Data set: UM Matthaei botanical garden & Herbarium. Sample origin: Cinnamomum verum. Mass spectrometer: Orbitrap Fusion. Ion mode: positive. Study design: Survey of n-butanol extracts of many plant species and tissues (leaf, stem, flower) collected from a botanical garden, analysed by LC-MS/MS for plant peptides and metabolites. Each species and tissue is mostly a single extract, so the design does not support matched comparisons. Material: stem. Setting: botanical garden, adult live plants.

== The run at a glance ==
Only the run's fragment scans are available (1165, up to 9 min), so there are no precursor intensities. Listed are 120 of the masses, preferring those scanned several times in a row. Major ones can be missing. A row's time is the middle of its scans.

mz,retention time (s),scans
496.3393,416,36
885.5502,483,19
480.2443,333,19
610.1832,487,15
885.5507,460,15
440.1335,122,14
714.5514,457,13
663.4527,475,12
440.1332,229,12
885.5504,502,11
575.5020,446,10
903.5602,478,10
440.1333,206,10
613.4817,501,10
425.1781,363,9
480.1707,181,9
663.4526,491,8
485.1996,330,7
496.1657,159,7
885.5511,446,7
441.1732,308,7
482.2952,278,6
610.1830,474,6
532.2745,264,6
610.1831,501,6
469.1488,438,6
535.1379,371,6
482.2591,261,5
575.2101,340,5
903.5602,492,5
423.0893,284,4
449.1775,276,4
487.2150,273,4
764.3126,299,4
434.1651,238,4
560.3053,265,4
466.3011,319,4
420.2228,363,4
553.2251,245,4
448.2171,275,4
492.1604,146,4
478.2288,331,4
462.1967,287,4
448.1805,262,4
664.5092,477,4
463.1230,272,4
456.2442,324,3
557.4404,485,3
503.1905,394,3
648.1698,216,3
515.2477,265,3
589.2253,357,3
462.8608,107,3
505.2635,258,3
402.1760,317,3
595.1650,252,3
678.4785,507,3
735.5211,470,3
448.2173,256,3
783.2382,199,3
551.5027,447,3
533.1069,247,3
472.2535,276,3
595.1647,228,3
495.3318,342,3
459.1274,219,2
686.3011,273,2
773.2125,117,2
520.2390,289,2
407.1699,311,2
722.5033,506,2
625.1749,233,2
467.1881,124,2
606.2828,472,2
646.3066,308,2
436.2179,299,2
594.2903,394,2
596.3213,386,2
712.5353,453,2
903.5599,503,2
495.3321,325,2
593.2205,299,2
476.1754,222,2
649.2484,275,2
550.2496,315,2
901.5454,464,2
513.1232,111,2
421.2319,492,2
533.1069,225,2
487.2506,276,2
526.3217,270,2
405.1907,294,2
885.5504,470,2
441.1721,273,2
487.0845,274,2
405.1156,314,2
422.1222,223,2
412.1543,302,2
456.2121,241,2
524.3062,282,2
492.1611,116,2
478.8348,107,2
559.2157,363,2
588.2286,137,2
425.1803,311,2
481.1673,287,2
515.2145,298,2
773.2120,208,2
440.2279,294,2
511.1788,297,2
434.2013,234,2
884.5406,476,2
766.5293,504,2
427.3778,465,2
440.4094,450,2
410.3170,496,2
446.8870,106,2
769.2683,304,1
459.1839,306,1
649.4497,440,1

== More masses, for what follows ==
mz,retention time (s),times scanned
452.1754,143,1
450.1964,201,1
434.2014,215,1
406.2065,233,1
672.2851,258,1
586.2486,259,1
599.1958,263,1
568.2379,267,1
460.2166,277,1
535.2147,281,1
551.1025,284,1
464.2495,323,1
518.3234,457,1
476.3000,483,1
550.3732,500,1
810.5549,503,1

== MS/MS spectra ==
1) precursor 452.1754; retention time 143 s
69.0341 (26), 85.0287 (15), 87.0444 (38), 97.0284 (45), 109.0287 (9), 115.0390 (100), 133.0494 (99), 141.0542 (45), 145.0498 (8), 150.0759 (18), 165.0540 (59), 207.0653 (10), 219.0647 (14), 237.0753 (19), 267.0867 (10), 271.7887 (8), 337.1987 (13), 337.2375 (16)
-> Assigned product ions: 165.0540 C9H9O3+, 133.0494 C5H9O4+, 115.0390 C5H7O3+. [M+NH4]+ of C18H26O12; a weak lead is COc1cc(OC2OC(COC3OCC(O)(CO)C3O)C(O)C(O)C2O)ccc1O or something close to it. Confidence 0.52.
Candidates for C18H26O12 [M+NH4]+, with the chance of each: COc1cc(OC2OC(COC3OCC(O)(CO)C3O)C(O)C(O)C2O)ccc1O, p=0.32; COc1cc(OC2OC(CO)C(O)C(O)C2OC2OCC(O)(CO)C2O)ccc1O, p=0.05; other, p=0.63

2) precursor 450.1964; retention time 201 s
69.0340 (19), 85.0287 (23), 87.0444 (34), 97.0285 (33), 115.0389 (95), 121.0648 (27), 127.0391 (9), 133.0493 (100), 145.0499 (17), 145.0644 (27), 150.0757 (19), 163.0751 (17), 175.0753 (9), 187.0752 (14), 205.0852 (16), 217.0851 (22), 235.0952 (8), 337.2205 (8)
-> Fragments: 133.0493 C5H9O4+, 115.0389 C5H7O3+. osmanthuside H, OCC1(O)COC(OCC2OC(OCCc3ccc(O)cc3)C(O)C(O)C2O)C1O or a close isomer (C19H28O11, [M+NH4]+). Confidence 0.92. Likely class: Phenols.

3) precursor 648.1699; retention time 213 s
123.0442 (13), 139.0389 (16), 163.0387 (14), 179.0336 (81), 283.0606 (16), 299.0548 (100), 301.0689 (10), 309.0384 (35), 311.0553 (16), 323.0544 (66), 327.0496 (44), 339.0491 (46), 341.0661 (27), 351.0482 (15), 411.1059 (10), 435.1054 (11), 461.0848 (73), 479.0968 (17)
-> Assigned ions: 479.0968 C25H19O10+, 341.0661 C18H13O7+, 327.0496 C17H11O7+, 323.0544 C18H11O6+, 299.0548 C16H11O6+, 179.0336 C9H7O4+. [M+NH4]+ of C33H26O13; a weak lead is O=c1ccc2c3c(c(O)cc2o1)C(c1c(O)cc(O)c2c1OC(c1ccc(O)c(O)c1)C(O)C2)C(O)C(c1ccc(O)c(O)c1)O3 or something close to it. Confidence 0.50.

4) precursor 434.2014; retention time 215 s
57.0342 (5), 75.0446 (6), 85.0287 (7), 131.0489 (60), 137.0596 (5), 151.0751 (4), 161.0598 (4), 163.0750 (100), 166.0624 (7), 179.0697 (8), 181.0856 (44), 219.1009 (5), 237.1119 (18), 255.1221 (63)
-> Fragment formulas: 255.1221 C13H19O5+, 163.0750 C10H11O2+. [M+NH4]+ of C19H28O10; a weak lead is COc1cc(C=CCO)ccc1OC(CO)COC1OC(CO)C(O)C(O)C1O or something close to it. Confidence 0.52.
Candidates for C19H28O10 [M+NH4]+, with the chance of each: COc1cc(C=CCO)ccc1OC(CO)COC1OC(CO)C(O)C(O)C1O, p=0.28; COc1cc(C=CCOC(CO)COC2OC(CO)C(O)C(O)C2O)ccc1O, p=0.13; other, p=0.59

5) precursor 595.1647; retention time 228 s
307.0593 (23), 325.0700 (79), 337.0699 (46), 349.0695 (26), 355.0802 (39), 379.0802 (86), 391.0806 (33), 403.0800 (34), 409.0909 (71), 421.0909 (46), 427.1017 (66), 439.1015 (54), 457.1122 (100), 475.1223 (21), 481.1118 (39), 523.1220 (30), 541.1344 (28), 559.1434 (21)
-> Fragments: 541.1344 C27H25O12+, 457.1122 C23H21O10+, 427.1017 C22H19O9+, 325.0700 C18H13O6+. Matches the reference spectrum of Vicenin 2. Formula C27H30O15, ion [M+H]+, structure O=c1cc(-c2ccc(O)cc2)oc2c(C3OC(CO)C(O)C(O)C3O)c(O)c(C3OC(CO)C(O)C(O)C3O)c(O)c12.

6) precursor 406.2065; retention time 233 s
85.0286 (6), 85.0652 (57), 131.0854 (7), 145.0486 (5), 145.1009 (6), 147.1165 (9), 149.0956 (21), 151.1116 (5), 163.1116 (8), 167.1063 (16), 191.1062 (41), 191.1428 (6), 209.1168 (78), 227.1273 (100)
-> Fragment formulas: 227.1273 C12H19O4+, 209.1168 C12H17O3+, 85.0652 C5H9O+. Likely 12:4+3O fatty acyl hexoside, O=C(O)CC1CCC(=O)C1CC=CCCOC1OC(CO)C(O)C(O)C1O or a close isomer (C18H28O9, [M+NH4]+). Confidence 0.74. Likely class: Fatty Acyls.
Candidates for C18H28O9 [M+NH4]+, with the chance of each: 12:4+3O fatty acyl hexoside, O=C(O)CC1CCC(=O)C1CC=CCCOC1OC(CO)C(O)C(O)C1O, p=0.35; beta-Glucopyranosyl-11-hydroxyjasmonic acid, CC(C=CCC1C(=O)CCC1CC(=O)O)OC1OC(CO)C(O)C(O)C1O, p=0.09; O=C(O)CC1CCC(=O)C1CC=CCCOC1C(CO)OC(O)C(O)C1O, p=0.06; CC(C=CCC1C(=O)CCC1CC(=O)O)OC1(O)C(CO)OCC(O)C1O, p=0.03; other, p=0.47

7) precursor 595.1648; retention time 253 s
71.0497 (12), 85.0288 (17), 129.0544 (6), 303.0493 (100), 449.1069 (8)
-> Assigned product ions: 303.0493 C15H11O7+, 85.0288 C4H5O2+, 71.0497 C4H7O+. [M+H]+ of Quercetin-3,7-O-alpha-L-dirhamnopyranoside (C27H30O15); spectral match. CC1OC(Oc2cc(O)c3c(=O)c(OC4OC(C)C(O)C(O)C4O)c(-c4ccc(O)c(O)c4)oc3c2)C(O)C(O)C1O No standard was run, so an isomer is possible.

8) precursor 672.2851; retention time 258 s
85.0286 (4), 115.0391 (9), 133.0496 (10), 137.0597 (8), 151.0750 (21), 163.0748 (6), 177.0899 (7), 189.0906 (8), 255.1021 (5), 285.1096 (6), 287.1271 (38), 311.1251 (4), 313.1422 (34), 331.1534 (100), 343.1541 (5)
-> Fragments: 331.1534 C19H23O5+, 287.1271 C17H19O4+, 151.0750 C9H11O2+. [M+NH4]+ of C31H42O15; a weak lead is COc1cc(C2Oc3c(OC)cc(CCCO)cc3C2COC2OC(COC3OCC(O)(CO)C3O)C(O)C(O)C2O)ccc1O or something close to it. Confidence 0.52.
Candidates for C31H42O15 [M+NH4]+, with the chance of each: COc1cc(C2Oc3c(OC)cc(CCCO)cc3C2COC2OC(COC3OCC(O)(CO)C3O)C(O)C(O)C2O)ccc1O, p=0.14; COc1cc(C2Oc3c(OC)cc(CCCO)cc3C2CO)ccc1OC1OC(COC2OCC(O)(CO)C2O)C(O)C(O)C1O, p=0.04; other, p=0.82

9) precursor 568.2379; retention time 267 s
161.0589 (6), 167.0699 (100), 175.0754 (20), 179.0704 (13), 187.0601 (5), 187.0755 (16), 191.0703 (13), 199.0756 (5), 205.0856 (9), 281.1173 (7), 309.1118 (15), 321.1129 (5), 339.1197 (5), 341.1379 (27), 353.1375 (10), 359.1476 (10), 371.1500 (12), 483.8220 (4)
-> Peaks explained: 341.1379 C20H21O5+, 167.0699 C9H11O3+. [M+NH4]+ of C27H34O12; a weak lead is Scorzonoside, COc1cc(C2Oc3c(OC)cc(C=CCO)cc3C2CO)cc(OC)c1OC1OC(CO)C(O)C(O)C1O or something close to it. Confidence 0.52. Likely class: 2-arylbenzofuran flavonoids.
Candidates for C27H34O12 [M+NH4]+, with the chance of each: Scorzonoside, COc1cc(C2Oc3c(OC)cc(C=CCO)cc3C2CO)cc(OC)c1OC1OC(CO)C(O)C(O)C1O, p=0.13; COc1cc(C2Oc3c(OC)cc(C=CCO)cc3C2COC2OC(CO)C(O)C(O)C2O)cc(OC)c1O, p=0.04; other, p=0.83

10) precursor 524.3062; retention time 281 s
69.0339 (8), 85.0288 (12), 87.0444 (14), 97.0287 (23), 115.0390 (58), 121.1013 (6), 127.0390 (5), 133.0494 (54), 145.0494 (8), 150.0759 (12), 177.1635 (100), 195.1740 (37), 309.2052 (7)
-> Peaks explained: 195.1740 C13H23O+, 177.1635 C13H21+, 133.0494 C5H9O4+, 115.0390 C5H7O3+. Level 2: C24H42O11 | [M+NH4]+ | CC(O)C=CC1C(C)CC(OC2OC(COC3OCC(O)(CO)C3O)C(O)C(O)C2O)CC1(C)C Stereochemistry is not determined. Class: Prenol lipids.

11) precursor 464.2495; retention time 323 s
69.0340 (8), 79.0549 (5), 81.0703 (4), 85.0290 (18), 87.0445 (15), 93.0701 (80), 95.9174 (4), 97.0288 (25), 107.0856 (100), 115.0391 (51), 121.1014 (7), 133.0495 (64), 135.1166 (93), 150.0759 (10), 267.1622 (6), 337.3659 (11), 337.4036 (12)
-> Fragment formulas: 135.1166 C10H15+, 133.0495 C5H9O4+, 115.0391 C5H7O3+, 107.0856 C8H11+, 97.0288 C5H5O2+, 93.0701 C7H9+. [M+NH4]+ of C21H34O10; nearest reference C1(O)(CO)COC(OCC2OC(OCC3=CCC4CC3C4(C)C)C(O)C(O)C2O)C1O, or a close isomer. Belongs to Prenol lipids.

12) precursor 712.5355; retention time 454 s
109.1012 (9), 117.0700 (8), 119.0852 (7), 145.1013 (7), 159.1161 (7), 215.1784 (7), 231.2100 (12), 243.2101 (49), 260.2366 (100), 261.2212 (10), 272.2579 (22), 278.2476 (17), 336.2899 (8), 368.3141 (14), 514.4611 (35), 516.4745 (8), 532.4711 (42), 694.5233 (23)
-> Assigned product ions: 514.4611 C34H60NO2+, 272.2579 C16H34NO2+, 260.2366 C18H30N+, 243.2101 C18H27+. Tentatively the lipid HexCer 34:3;O3 (C40H73NO9, [M+H]+). Confidence 0.58.

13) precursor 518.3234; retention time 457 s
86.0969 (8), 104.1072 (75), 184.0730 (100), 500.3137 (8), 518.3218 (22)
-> Assigned ions: 500.3137 C26H47NO6P+, 184.0730 C5H15NO4P+, 104.1072 C5H14NO+, 86.0969 C5H12N+. Level 3: LPC 18:3 | C26H48NO7P | [M+H]+.

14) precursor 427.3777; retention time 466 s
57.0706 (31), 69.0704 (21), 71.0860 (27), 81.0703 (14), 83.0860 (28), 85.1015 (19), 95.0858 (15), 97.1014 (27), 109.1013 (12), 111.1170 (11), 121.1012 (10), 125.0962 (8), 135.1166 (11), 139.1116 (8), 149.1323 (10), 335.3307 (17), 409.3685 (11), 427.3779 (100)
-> Losses from the precursor: H2O to 409.3685. Fragment formulas: 83.0860 C6H11+, 71.0860 C5H11+, 57.0706 C4H9+. Tentatively the lipid MG 23:0;O (C26H52O5, [M+H-H2O]+). Confidence 0.60.

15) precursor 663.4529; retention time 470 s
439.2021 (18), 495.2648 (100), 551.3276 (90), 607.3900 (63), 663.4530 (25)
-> Losses: C4H8 (butene) to 607.3900. Tris(2,4-di-tert-butylphenyl)phosphate, C42H63O4P, [M+H]+, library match (level 2). SMILES CC(C)(C)c1ccc(OP(=O)(Oc2ccc(C(C)(C)C)cc2C(C)(C)C)Oc2ccc(C(C)(C)C)cc2C(C)(C)C)c(C(C)(C)C)c1. Class: Organic acids and derivatives / Organic phosphoric acids and derivatives.

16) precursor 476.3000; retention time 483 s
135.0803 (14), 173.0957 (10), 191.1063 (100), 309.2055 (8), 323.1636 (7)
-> Assigned product ions: 191.1063 C12H15O2+, 173.0957 C12H13O+, 135.0803 C9H11O+. [M+NH4]+ of C27H38O6, probably CCCCOCCOCC(O)COc1ccc(C(C)(C)c2ccc(OCC3CO3)cc2)cc1. Confidence 0.78. Likely class: Benzene and substituted derivatives.
Candidates for C27H38O6 [M+NH4]+, with the chance of each: CCCCOCCOCC(O)COc1ccc(C(C)(C)c2ccc(OCC3CO3)cc2)cc1, p=0.78; other, p=0.22

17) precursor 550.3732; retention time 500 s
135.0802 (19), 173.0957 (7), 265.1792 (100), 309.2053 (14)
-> Peaks explained: 265.1792 C16H25O3+, 173.0957 C12H13O+, 135.0802 C9H11O+. Tentatively CCCCOCCOCC(O)COc1ccc(C(C)(C)c2ccc(OCC(O)COCCCC)cc2)cc1 (C31H48O7, [M+NH4]+). Confidence 0.65. Likely class: Benzene and substituted derivatives.
Candidates for C31H48O7 [M+NH4]+, with the chance of each: CCCCOCCOCC(O)COc1ccc(C(C)(C)c2ccc(OCC(O)COCCCC)cc2)cc1, p=0.65; CC(C)COCCOCC(O)COc1ccc(C(C)(C)c2ccc(OCC(O)COCC(C)C)cc2)cc1 (in silico), p=0.03; other, p=0.32

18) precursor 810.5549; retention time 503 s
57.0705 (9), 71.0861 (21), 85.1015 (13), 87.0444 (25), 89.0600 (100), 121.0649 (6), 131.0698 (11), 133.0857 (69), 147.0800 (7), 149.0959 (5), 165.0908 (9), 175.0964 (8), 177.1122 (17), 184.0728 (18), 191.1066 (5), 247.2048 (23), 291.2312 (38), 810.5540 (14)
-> Peaks explained: 291.2312 C19H31O2+, 133.0857 C6H13O3+, 89.0600 C4H9O2+. [M+NH4]+ of C41H76O14; a weak lead is CCCCCCCCCc1ccc(OCCOCCOCCOCCOCCOCCOCCOCCOCCOCCOCCOCCOCCO)cc1 or something close to it. Confidence 0.52.
Candidates for C41H76O14 [M+NH4]+, with the chance of each: CCCCCCCCCc1ccc(OCCOCCOCCOCCOCCOCCOCCOCCOCCOCCOCCOCCOCCO)cc1, p=0.23; CCCCCCC(C)(C)c1ccc(OCCOCCOCCOCCOCCOCCOCCOCCOCCOCCOCCOCCOCCO)cc1, p=0.05; CCC(C)CCC(CC)c1ccc(OCCOCCOCCOCCOCCOCCOCCOCCOCCOCCOCCOCCOCCO)cc1, p=0.05; CCCCCC(C)(CC)c1ccc(OCCOCCOCCOCCOCCOCCOCCOCCOCCOCCOCCOCCOCCO)cc1, p=0.03; other, p=0.64

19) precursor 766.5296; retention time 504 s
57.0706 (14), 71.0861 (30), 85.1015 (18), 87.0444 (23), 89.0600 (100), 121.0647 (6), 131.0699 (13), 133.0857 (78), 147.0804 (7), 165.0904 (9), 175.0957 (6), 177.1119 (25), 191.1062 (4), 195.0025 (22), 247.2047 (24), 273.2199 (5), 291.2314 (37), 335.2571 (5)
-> Assigned ions: 291.2314 C19H31O2+, 177.1119 C8H17O4+, 133.0857 C6H13O3+, 89.0600 C4H9O2+, 87.0444 C4H7O2+, 71.0861 C5H11+. [M+NH4]+ of C39H72O13; a weak lead is CCCCCCCCCc1ccc(OCCOCCOCCOCCOCCOCCOCCOCCOCCOCCOCCOCCO)cc1 or something close to it. Confidence 0.52.
Candidates for C39H72O13 [M+NH4]+, with the chance of each: CCCCCCCCCc1ccc(OCCOCCOCCOCCOCCOCCOCCOCCOCCOCCOCCOCCO)cc1, p=0.33; CCCCCCC(C)(C)c1ccc(OCCOCCOCCOCCOCCOCCOCCOCCOCCOCCOCCOCCO)cc1, p=0.04; other, p=0.63

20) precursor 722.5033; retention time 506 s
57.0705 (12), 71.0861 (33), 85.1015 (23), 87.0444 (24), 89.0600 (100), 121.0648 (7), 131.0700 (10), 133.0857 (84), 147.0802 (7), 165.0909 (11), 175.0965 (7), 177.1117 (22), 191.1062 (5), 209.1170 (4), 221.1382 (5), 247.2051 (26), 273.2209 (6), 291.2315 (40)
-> Peaks explained: 291.2315 C19H31O2+, 133.0857 C6H13O3+, 89.0600 C4H9O2+, 71.0861 C5H11+. [M+NH4]+ of C37H68O12; a weak lead is CCCCCCCCCc1ccc(OCCOCCOCCOCCOCCOCCOCCOCCOCCOCCOCCO)cc1 or something close to it. Confidence 0.53.
Candidates for C37H68O12 [M+NH4]+, with the chance of each: CCCCCCCCCc1ccc(OCCOCCOCCOCCOCCOCCOCCOCCOCCOCCOCCO)cc1, p=0.37; CCCCCCC(C)(C)c1ccc(OCCOCCOCCOCCOCCOCCOCCOCCOCCOCCOCCO)cc1, p=0.11; CCC(C)CCC(CC)c1ccc(OCCOCCOCCOCCOCCOCCOCCOCCOCCOCCOCCO)cc1, p=0.06; other, p=0.46

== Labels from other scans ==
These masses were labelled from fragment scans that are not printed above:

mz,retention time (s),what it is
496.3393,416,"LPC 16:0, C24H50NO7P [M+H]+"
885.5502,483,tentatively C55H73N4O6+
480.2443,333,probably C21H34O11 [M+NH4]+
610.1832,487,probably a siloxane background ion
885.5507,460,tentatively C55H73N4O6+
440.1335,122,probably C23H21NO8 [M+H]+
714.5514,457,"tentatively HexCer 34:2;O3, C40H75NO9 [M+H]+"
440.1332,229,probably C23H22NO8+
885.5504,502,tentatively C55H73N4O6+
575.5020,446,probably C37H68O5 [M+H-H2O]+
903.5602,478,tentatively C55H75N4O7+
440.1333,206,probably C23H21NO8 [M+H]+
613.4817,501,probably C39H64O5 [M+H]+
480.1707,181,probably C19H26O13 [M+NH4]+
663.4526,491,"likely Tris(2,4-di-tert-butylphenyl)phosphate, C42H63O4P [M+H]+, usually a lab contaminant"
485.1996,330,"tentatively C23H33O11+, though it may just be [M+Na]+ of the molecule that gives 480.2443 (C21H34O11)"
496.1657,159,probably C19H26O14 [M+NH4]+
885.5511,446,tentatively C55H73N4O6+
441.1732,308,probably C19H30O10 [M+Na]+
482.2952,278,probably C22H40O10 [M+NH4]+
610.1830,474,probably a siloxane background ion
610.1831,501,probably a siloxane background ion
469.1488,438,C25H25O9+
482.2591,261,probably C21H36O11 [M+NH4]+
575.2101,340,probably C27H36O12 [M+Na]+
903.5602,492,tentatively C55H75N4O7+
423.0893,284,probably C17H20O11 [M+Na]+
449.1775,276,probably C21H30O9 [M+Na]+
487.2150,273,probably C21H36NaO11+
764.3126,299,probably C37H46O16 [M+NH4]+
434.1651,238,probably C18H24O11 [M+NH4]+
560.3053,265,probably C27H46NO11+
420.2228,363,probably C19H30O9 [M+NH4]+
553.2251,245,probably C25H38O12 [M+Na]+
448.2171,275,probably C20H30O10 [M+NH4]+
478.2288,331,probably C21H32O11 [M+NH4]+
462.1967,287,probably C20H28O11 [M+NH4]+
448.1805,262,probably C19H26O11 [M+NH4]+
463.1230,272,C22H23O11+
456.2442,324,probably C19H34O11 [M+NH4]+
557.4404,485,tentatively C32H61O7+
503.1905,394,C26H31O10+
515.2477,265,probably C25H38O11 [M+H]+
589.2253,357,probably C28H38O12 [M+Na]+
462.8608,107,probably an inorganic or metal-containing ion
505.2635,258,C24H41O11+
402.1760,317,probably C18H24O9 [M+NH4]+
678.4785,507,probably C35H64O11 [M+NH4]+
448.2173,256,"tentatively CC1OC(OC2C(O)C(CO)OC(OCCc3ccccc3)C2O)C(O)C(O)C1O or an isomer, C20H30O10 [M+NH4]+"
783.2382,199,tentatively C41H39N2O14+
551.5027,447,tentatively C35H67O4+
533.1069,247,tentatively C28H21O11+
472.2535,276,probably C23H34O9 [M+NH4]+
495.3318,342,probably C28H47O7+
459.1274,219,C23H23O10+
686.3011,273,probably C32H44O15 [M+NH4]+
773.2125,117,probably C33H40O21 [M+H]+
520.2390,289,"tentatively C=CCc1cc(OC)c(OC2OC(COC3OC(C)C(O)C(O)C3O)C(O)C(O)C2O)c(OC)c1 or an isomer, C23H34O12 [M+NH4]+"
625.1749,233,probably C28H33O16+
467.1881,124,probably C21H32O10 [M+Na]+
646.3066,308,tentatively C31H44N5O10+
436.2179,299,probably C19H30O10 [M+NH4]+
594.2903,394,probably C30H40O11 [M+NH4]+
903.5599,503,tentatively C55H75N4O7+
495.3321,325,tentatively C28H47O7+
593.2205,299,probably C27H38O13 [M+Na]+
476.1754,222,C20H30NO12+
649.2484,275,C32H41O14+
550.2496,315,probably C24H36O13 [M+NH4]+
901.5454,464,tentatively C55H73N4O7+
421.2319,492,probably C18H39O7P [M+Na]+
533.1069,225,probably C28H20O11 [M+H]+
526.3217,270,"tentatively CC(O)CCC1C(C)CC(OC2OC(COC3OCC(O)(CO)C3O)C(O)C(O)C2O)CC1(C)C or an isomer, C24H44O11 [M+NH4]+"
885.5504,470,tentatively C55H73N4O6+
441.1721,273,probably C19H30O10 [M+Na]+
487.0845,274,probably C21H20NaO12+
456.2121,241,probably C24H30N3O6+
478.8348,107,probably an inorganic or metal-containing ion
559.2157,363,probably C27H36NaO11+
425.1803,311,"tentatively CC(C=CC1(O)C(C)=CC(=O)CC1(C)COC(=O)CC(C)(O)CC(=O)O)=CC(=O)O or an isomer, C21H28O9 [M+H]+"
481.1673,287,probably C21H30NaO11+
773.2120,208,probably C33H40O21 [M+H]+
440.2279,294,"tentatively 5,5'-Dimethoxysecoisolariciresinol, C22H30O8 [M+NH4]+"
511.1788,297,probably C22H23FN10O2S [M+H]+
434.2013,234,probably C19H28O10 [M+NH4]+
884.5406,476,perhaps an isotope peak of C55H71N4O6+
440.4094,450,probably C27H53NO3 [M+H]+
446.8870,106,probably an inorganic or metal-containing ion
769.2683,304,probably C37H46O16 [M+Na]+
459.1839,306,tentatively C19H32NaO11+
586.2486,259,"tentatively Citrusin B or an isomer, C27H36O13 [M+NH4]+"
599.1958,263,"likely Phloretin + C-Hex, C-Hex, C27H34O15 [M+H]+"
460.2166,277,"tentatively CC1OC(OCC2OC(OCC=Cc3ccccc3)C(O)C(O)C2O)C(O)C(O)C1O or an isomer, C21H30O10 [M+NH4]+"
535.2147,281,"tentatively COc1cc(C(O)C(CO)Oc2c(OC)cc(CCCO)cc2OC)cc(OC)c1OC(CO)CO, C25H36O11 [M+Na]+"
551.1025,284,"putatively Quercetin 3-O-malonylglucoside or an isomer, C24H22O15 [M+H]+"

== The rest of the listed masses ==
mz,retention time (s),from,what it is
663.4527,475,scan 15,"putatively Tris(2,4-di-tert-butylphenyl)phosphate, C42H63O4P [M+H]+, usually a lab contaminant"
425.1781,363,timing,probably [M+Na]+ of the molecule that gives 420.2228 (C19H30O9)
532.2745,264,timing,probably [M+NH4]+ of the molecule that gives 515.2477 (C25H38O11)
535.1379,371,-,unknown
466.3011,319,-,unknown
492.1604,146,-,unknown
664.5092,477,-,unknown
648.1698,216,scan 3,"tentatively O=c1ccc2c3c(c(O)cc2o1)C(c1c(O)cc(O)c2c1OC(c1ccc(O)c(O)c1)C(O)C2)C(O)C(c1ccc(O)c(O)c1)O3 or an isomer, C33H26O13 [M+NH4]+"
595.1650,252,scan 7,"putatively Quercetin-3,7-O-alpha-L-dirhamnopyranoside or an isomer, C27H30O15 [M+H]+"
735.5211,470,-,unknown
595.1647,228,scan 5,"putatively Vicenin 2, C27H30O15 [M+H]+"
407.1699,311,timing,probably [M+H-H2O]+ of the molecule that gives 425.1803 (C21H28O9)
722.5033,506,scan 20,"tentatively CCCCCCCCCc1ccc(OCCOCCOCCOCCOCCOCCOCCOCCOCCOCCOCCO)cc1 or an isomer, C37H68O12 [M+NH4]+, usually a lab contaminant"
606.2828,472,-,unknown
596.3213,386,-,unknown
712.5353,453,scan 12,"tentatively HexCer 34:3;O3, C40H73NO9 [M+H]+"
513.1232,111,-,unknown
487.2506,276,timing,probably [M+Na]+ of the molecule that gives 482.2952 (C22H40O10)
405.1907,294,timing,"probably [M+H-H2O]+ of the molecule that gives 440.2279 (tentatively 5,5'-Dimethoxysecoisolariciresinol)"
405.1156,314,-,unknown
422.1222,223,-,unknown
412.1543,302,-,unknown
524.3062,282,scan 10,"putatively CC(O)C=CC1C(C)CC(OC2OC(COC3OCC(O)(CO)C3O)C(O)C(O)C2O)CC1(C)C or an isomer, C24H42O11 [M+NH4]+"
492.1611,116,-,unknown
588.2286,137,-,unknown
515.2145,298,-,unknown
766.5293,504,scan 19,"tentatively CCCCCCCCCc1ccc(OCCOCCOCCOCCOCCOCCOCCOCCOCCOCCOCCOCCO)cc1 or an isomer, C39H72O13 [M+NH4]+, usually a lab contaminant"
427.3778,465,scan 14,"tentatively MG 23:0;O, C26H52O5 [M+H-H2O]+"
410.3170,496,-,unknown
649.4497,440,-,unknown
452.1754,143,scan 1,"tentatively COc1cc(OC2OC(COC3OCC(O)(CO)C3O)C(O)C(O)C2O)ccc1O or an isomer, C18H26O12 [M+NH4]+"
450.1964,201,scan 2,"osmanthuside H or an isomer, C19H28O11 [M+NH4]+"
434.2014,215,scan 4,"tentatively COc1cc(C=CCO)ccc1OC(CO)COC1OC(CO)C(O)C(O)C1O or an isomer, C19H28O10 [M+NH4]+"
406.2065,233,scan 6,"likely 12:4+3O fatty acyl hexoside or an isomer, C18H28O9 [M+NH4]+"
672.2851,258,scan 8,"tentatively COc1cc(C2Oc3c(OC)cc(CCCO)cc3C2COC2OC(COC3OCC(O)(CO)C3O)C(O)C(O)C2O)ccc1O or an isomer, C31H42O15 [M+NH4]+"
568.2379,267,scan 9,"tentatively Scorzonoside or an isomer, C27H34O12 [M+NH4]+"
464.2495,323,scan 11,"tentatively CC1(C)C2CC=C(COC3OC(COC4OCC(O)(CO)C4O)C(O)C(O)C3O)C1C2 or an isomer, C21H34O10 [M+NH4]+"
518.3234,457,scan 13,"LPC 18:3, C26H48NO7P [M+H]+"
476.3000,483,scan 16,"likely CCCCOCCOCC(O)COc1ccc(C(C)(C)c2ccc(OCC3CO3)cc2)cc1, C27H38O6 [M+NH4]+, usually a lab contaminant"
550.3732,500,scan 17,"tentatively CCCCOCCOCC(O)COc1ccc(C(C)(C)c2ccc(OCC(O)COCCCC)cc2)cc1, C31H48O7 [M+NH4]+, usually a lab contaminant"
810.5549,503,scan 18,"tentatively CCCCCCCCCc1ccc(OCCOCCOCCOCCOCCOCCOCCOCCOCCOCCOCCOCCOCCO)cc1 or an isomer, C41H76O14 [M+NH4]+, usually a lab contaminant"

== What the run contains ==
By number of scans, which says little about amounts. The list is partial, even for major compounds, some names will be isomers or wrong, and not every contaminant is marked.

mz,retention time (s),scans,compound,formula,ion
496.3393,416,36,LPC 16:0,C24H50NO7P,[M+H]+
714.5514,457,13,tentatively HexCer 34:2;O3,C40H75NO9,[M+H]+
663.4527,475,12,"putatively Tris(2,4-di-tert-butylphenyl)phosphate, usually a lab contaminant",C42H63O4P,[M+H]+
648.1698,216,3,tentatively O=c1ccc2c3c(c(O)cc2o1)C(c1c(O)cc(O)c2c1OC(c1ccc(O)c(O)c1)C(O)C2)C(O)C(c1ccc(O)c(O)c1)O3 or an isomer,C33H26O13,[M+NH4]+
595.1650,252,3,"putatively Quercetin-3,7-O-alpha-L-dirhamnopyranoside or an isomer",C27H30O15,[M+H]+
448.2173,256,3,tentatively CC1OC(OC2C(O)C(CO)OC(OCCc3ccccc3)C2O)C(O)C(O)C1O or an isomer,C20H30O10,[M+NH4]+
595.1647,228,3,putatively Vicenin 2,C27H30O15,[M+H]+
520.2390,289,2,tentatively C=CCc1cc(OC)c(OC2OC(COC3OC(C)C(O)C(O)C3O)C(O)C(O)C2O)c(OC)c1 or an isomer,C23H34O12,[M+NH4]+
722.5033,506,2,"tentatively CCCCCCCCCc1ccc(OCCOCCOCCOCCOCCOCCOCCOCCOCCOCCOCCO)cc1 or an isomer, usually a lab contaminant",C37H68O12,[M+NH4]+
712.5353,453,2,tentatively HexCer 34:3;O3,C40H73NO9,[M+H]+
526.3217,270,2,tentatively CC(O)CCC1C(C)CC(OC2OC(COC3OCC(O)(CO)C3O)C(O)C(O)C2O)CC1(C)C or an isomer,C24H44O11,[M+NH4]+
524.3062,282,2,putatively CC(O)C=CC1C(C)CC(OC2OC(COC3OCC(O)(CO)C3O)C(O)C(O)C2O)CC1(C)C or an isomer,C24H42O11,[M+NH4]+
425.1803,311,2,tentatively CC(C=CC1(O)C(C)=CC(=O)CC1(C)COC(=O)CC(C)(O)CC(=O)O)=CC(=O)O or an isomer,C21H28O9,[M+H]+
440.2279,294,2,"tentatively 5,5'-Dimethoxysecoisolariciresinol",C22H30O8,[M+NH4]+
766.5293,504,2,"tentatively CCCCCCCCCc1ccc(OCCOCCOCCOCCOCCOCCOCCOCCOCCOCCOCCOCCO)cc1 or an isomer, usually a lab contaminant",C39H72O13,[M+NH4]+
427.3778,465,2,tentatively MG 23:0;O,C26H52O5,[M+H-H2O]+
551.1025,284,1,putatively Quercetin 3-O-malonylglucoside or an isomer,C24H22O15,[M+H]+
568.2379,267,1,tentatively Scorzonoside or an isomer,C27H34O12,[M+NH4]+
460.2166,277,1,tentatively CC1OC(OCC2OC(OCC=Cc3ccccc3)C(O)C(O)C2O)C(O)C(O)C1O or an isomer,C21H30O10,[M+NH4]+
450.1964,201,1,osmanthuside H or an isomer,C19H28O11,[M+NH4]+
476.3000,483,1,"likely CCCCOCCOCC(O)COc1ccc(C(C)(C)c2ccc(OCC3CO3)cc2)cc1, usually a lab contaminant",C27H38O6,[M+NH4]+
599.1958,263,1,"likely Phloretin + C-Hex, C-Hex",C27H34O15,[M+H]+
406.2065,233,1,likely 12:4+3O fatty acyl hexoside or an isomer,C18H28O9,[M+NH4]+
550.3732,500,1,"tentatively CCCCOCCOCC(O)COc1ccc(C(C)(C)c2ccc(OCC(O)COCCCC)cc2)cc1, usually a lab contaminant",C31H48O7,[M+NH4]+
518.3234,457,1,LPC 18:3,C26H48NO7P,[M+H]+
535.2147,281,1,tentatively COc1cc(C(O)C(CO)Oc2c(OC)cc(CCCO)cc2OC)cc(OC)c1OC(CO)CO,C25H36O11,[M+Na]+
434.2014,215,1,tentatively COc1cc(C=CCO)ccc1OC(CO)COC1OC(CO)C(O)C(O)C1O or an isomer,C19H28O10,[M+NH4]+
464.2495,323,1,tentatively CC1(C)C2CC=C(COC3OC(COC4OCC(O)(CO)C4O)C(O)C(O)C3O)C1C2 or an isomer,C21H34O10,[M+NH4]+
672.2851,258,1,tentatively COc1cc(C2Oc3c(OC)cc(CCCO)cc3C2COC2OC(COC3OCC(O)(CO)C3O)C(O)C(O)C2O)ccc1O or an isomer,C31H42O15,[M+NH4]+
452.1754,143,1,tentatively COc1cc(OC2OC(COC3OCC(O)(CO)C3O)C(O)C(O)C2O)ccc1O or an isomer,C18H26O12,[M+NH4]+
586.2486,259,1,tentatively Citrusin B or an isomer,C27H36O13,[M+NH4]+
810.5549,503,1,"tentatively CCCCCCCCCc1ccc(OCCOCCOCCOCCOCCOCCOCCOCCOCCOCCOCCOCCOCCO)cc1 or an isomer, usually a lab contaminant",C41H76O14,[M+NH4]+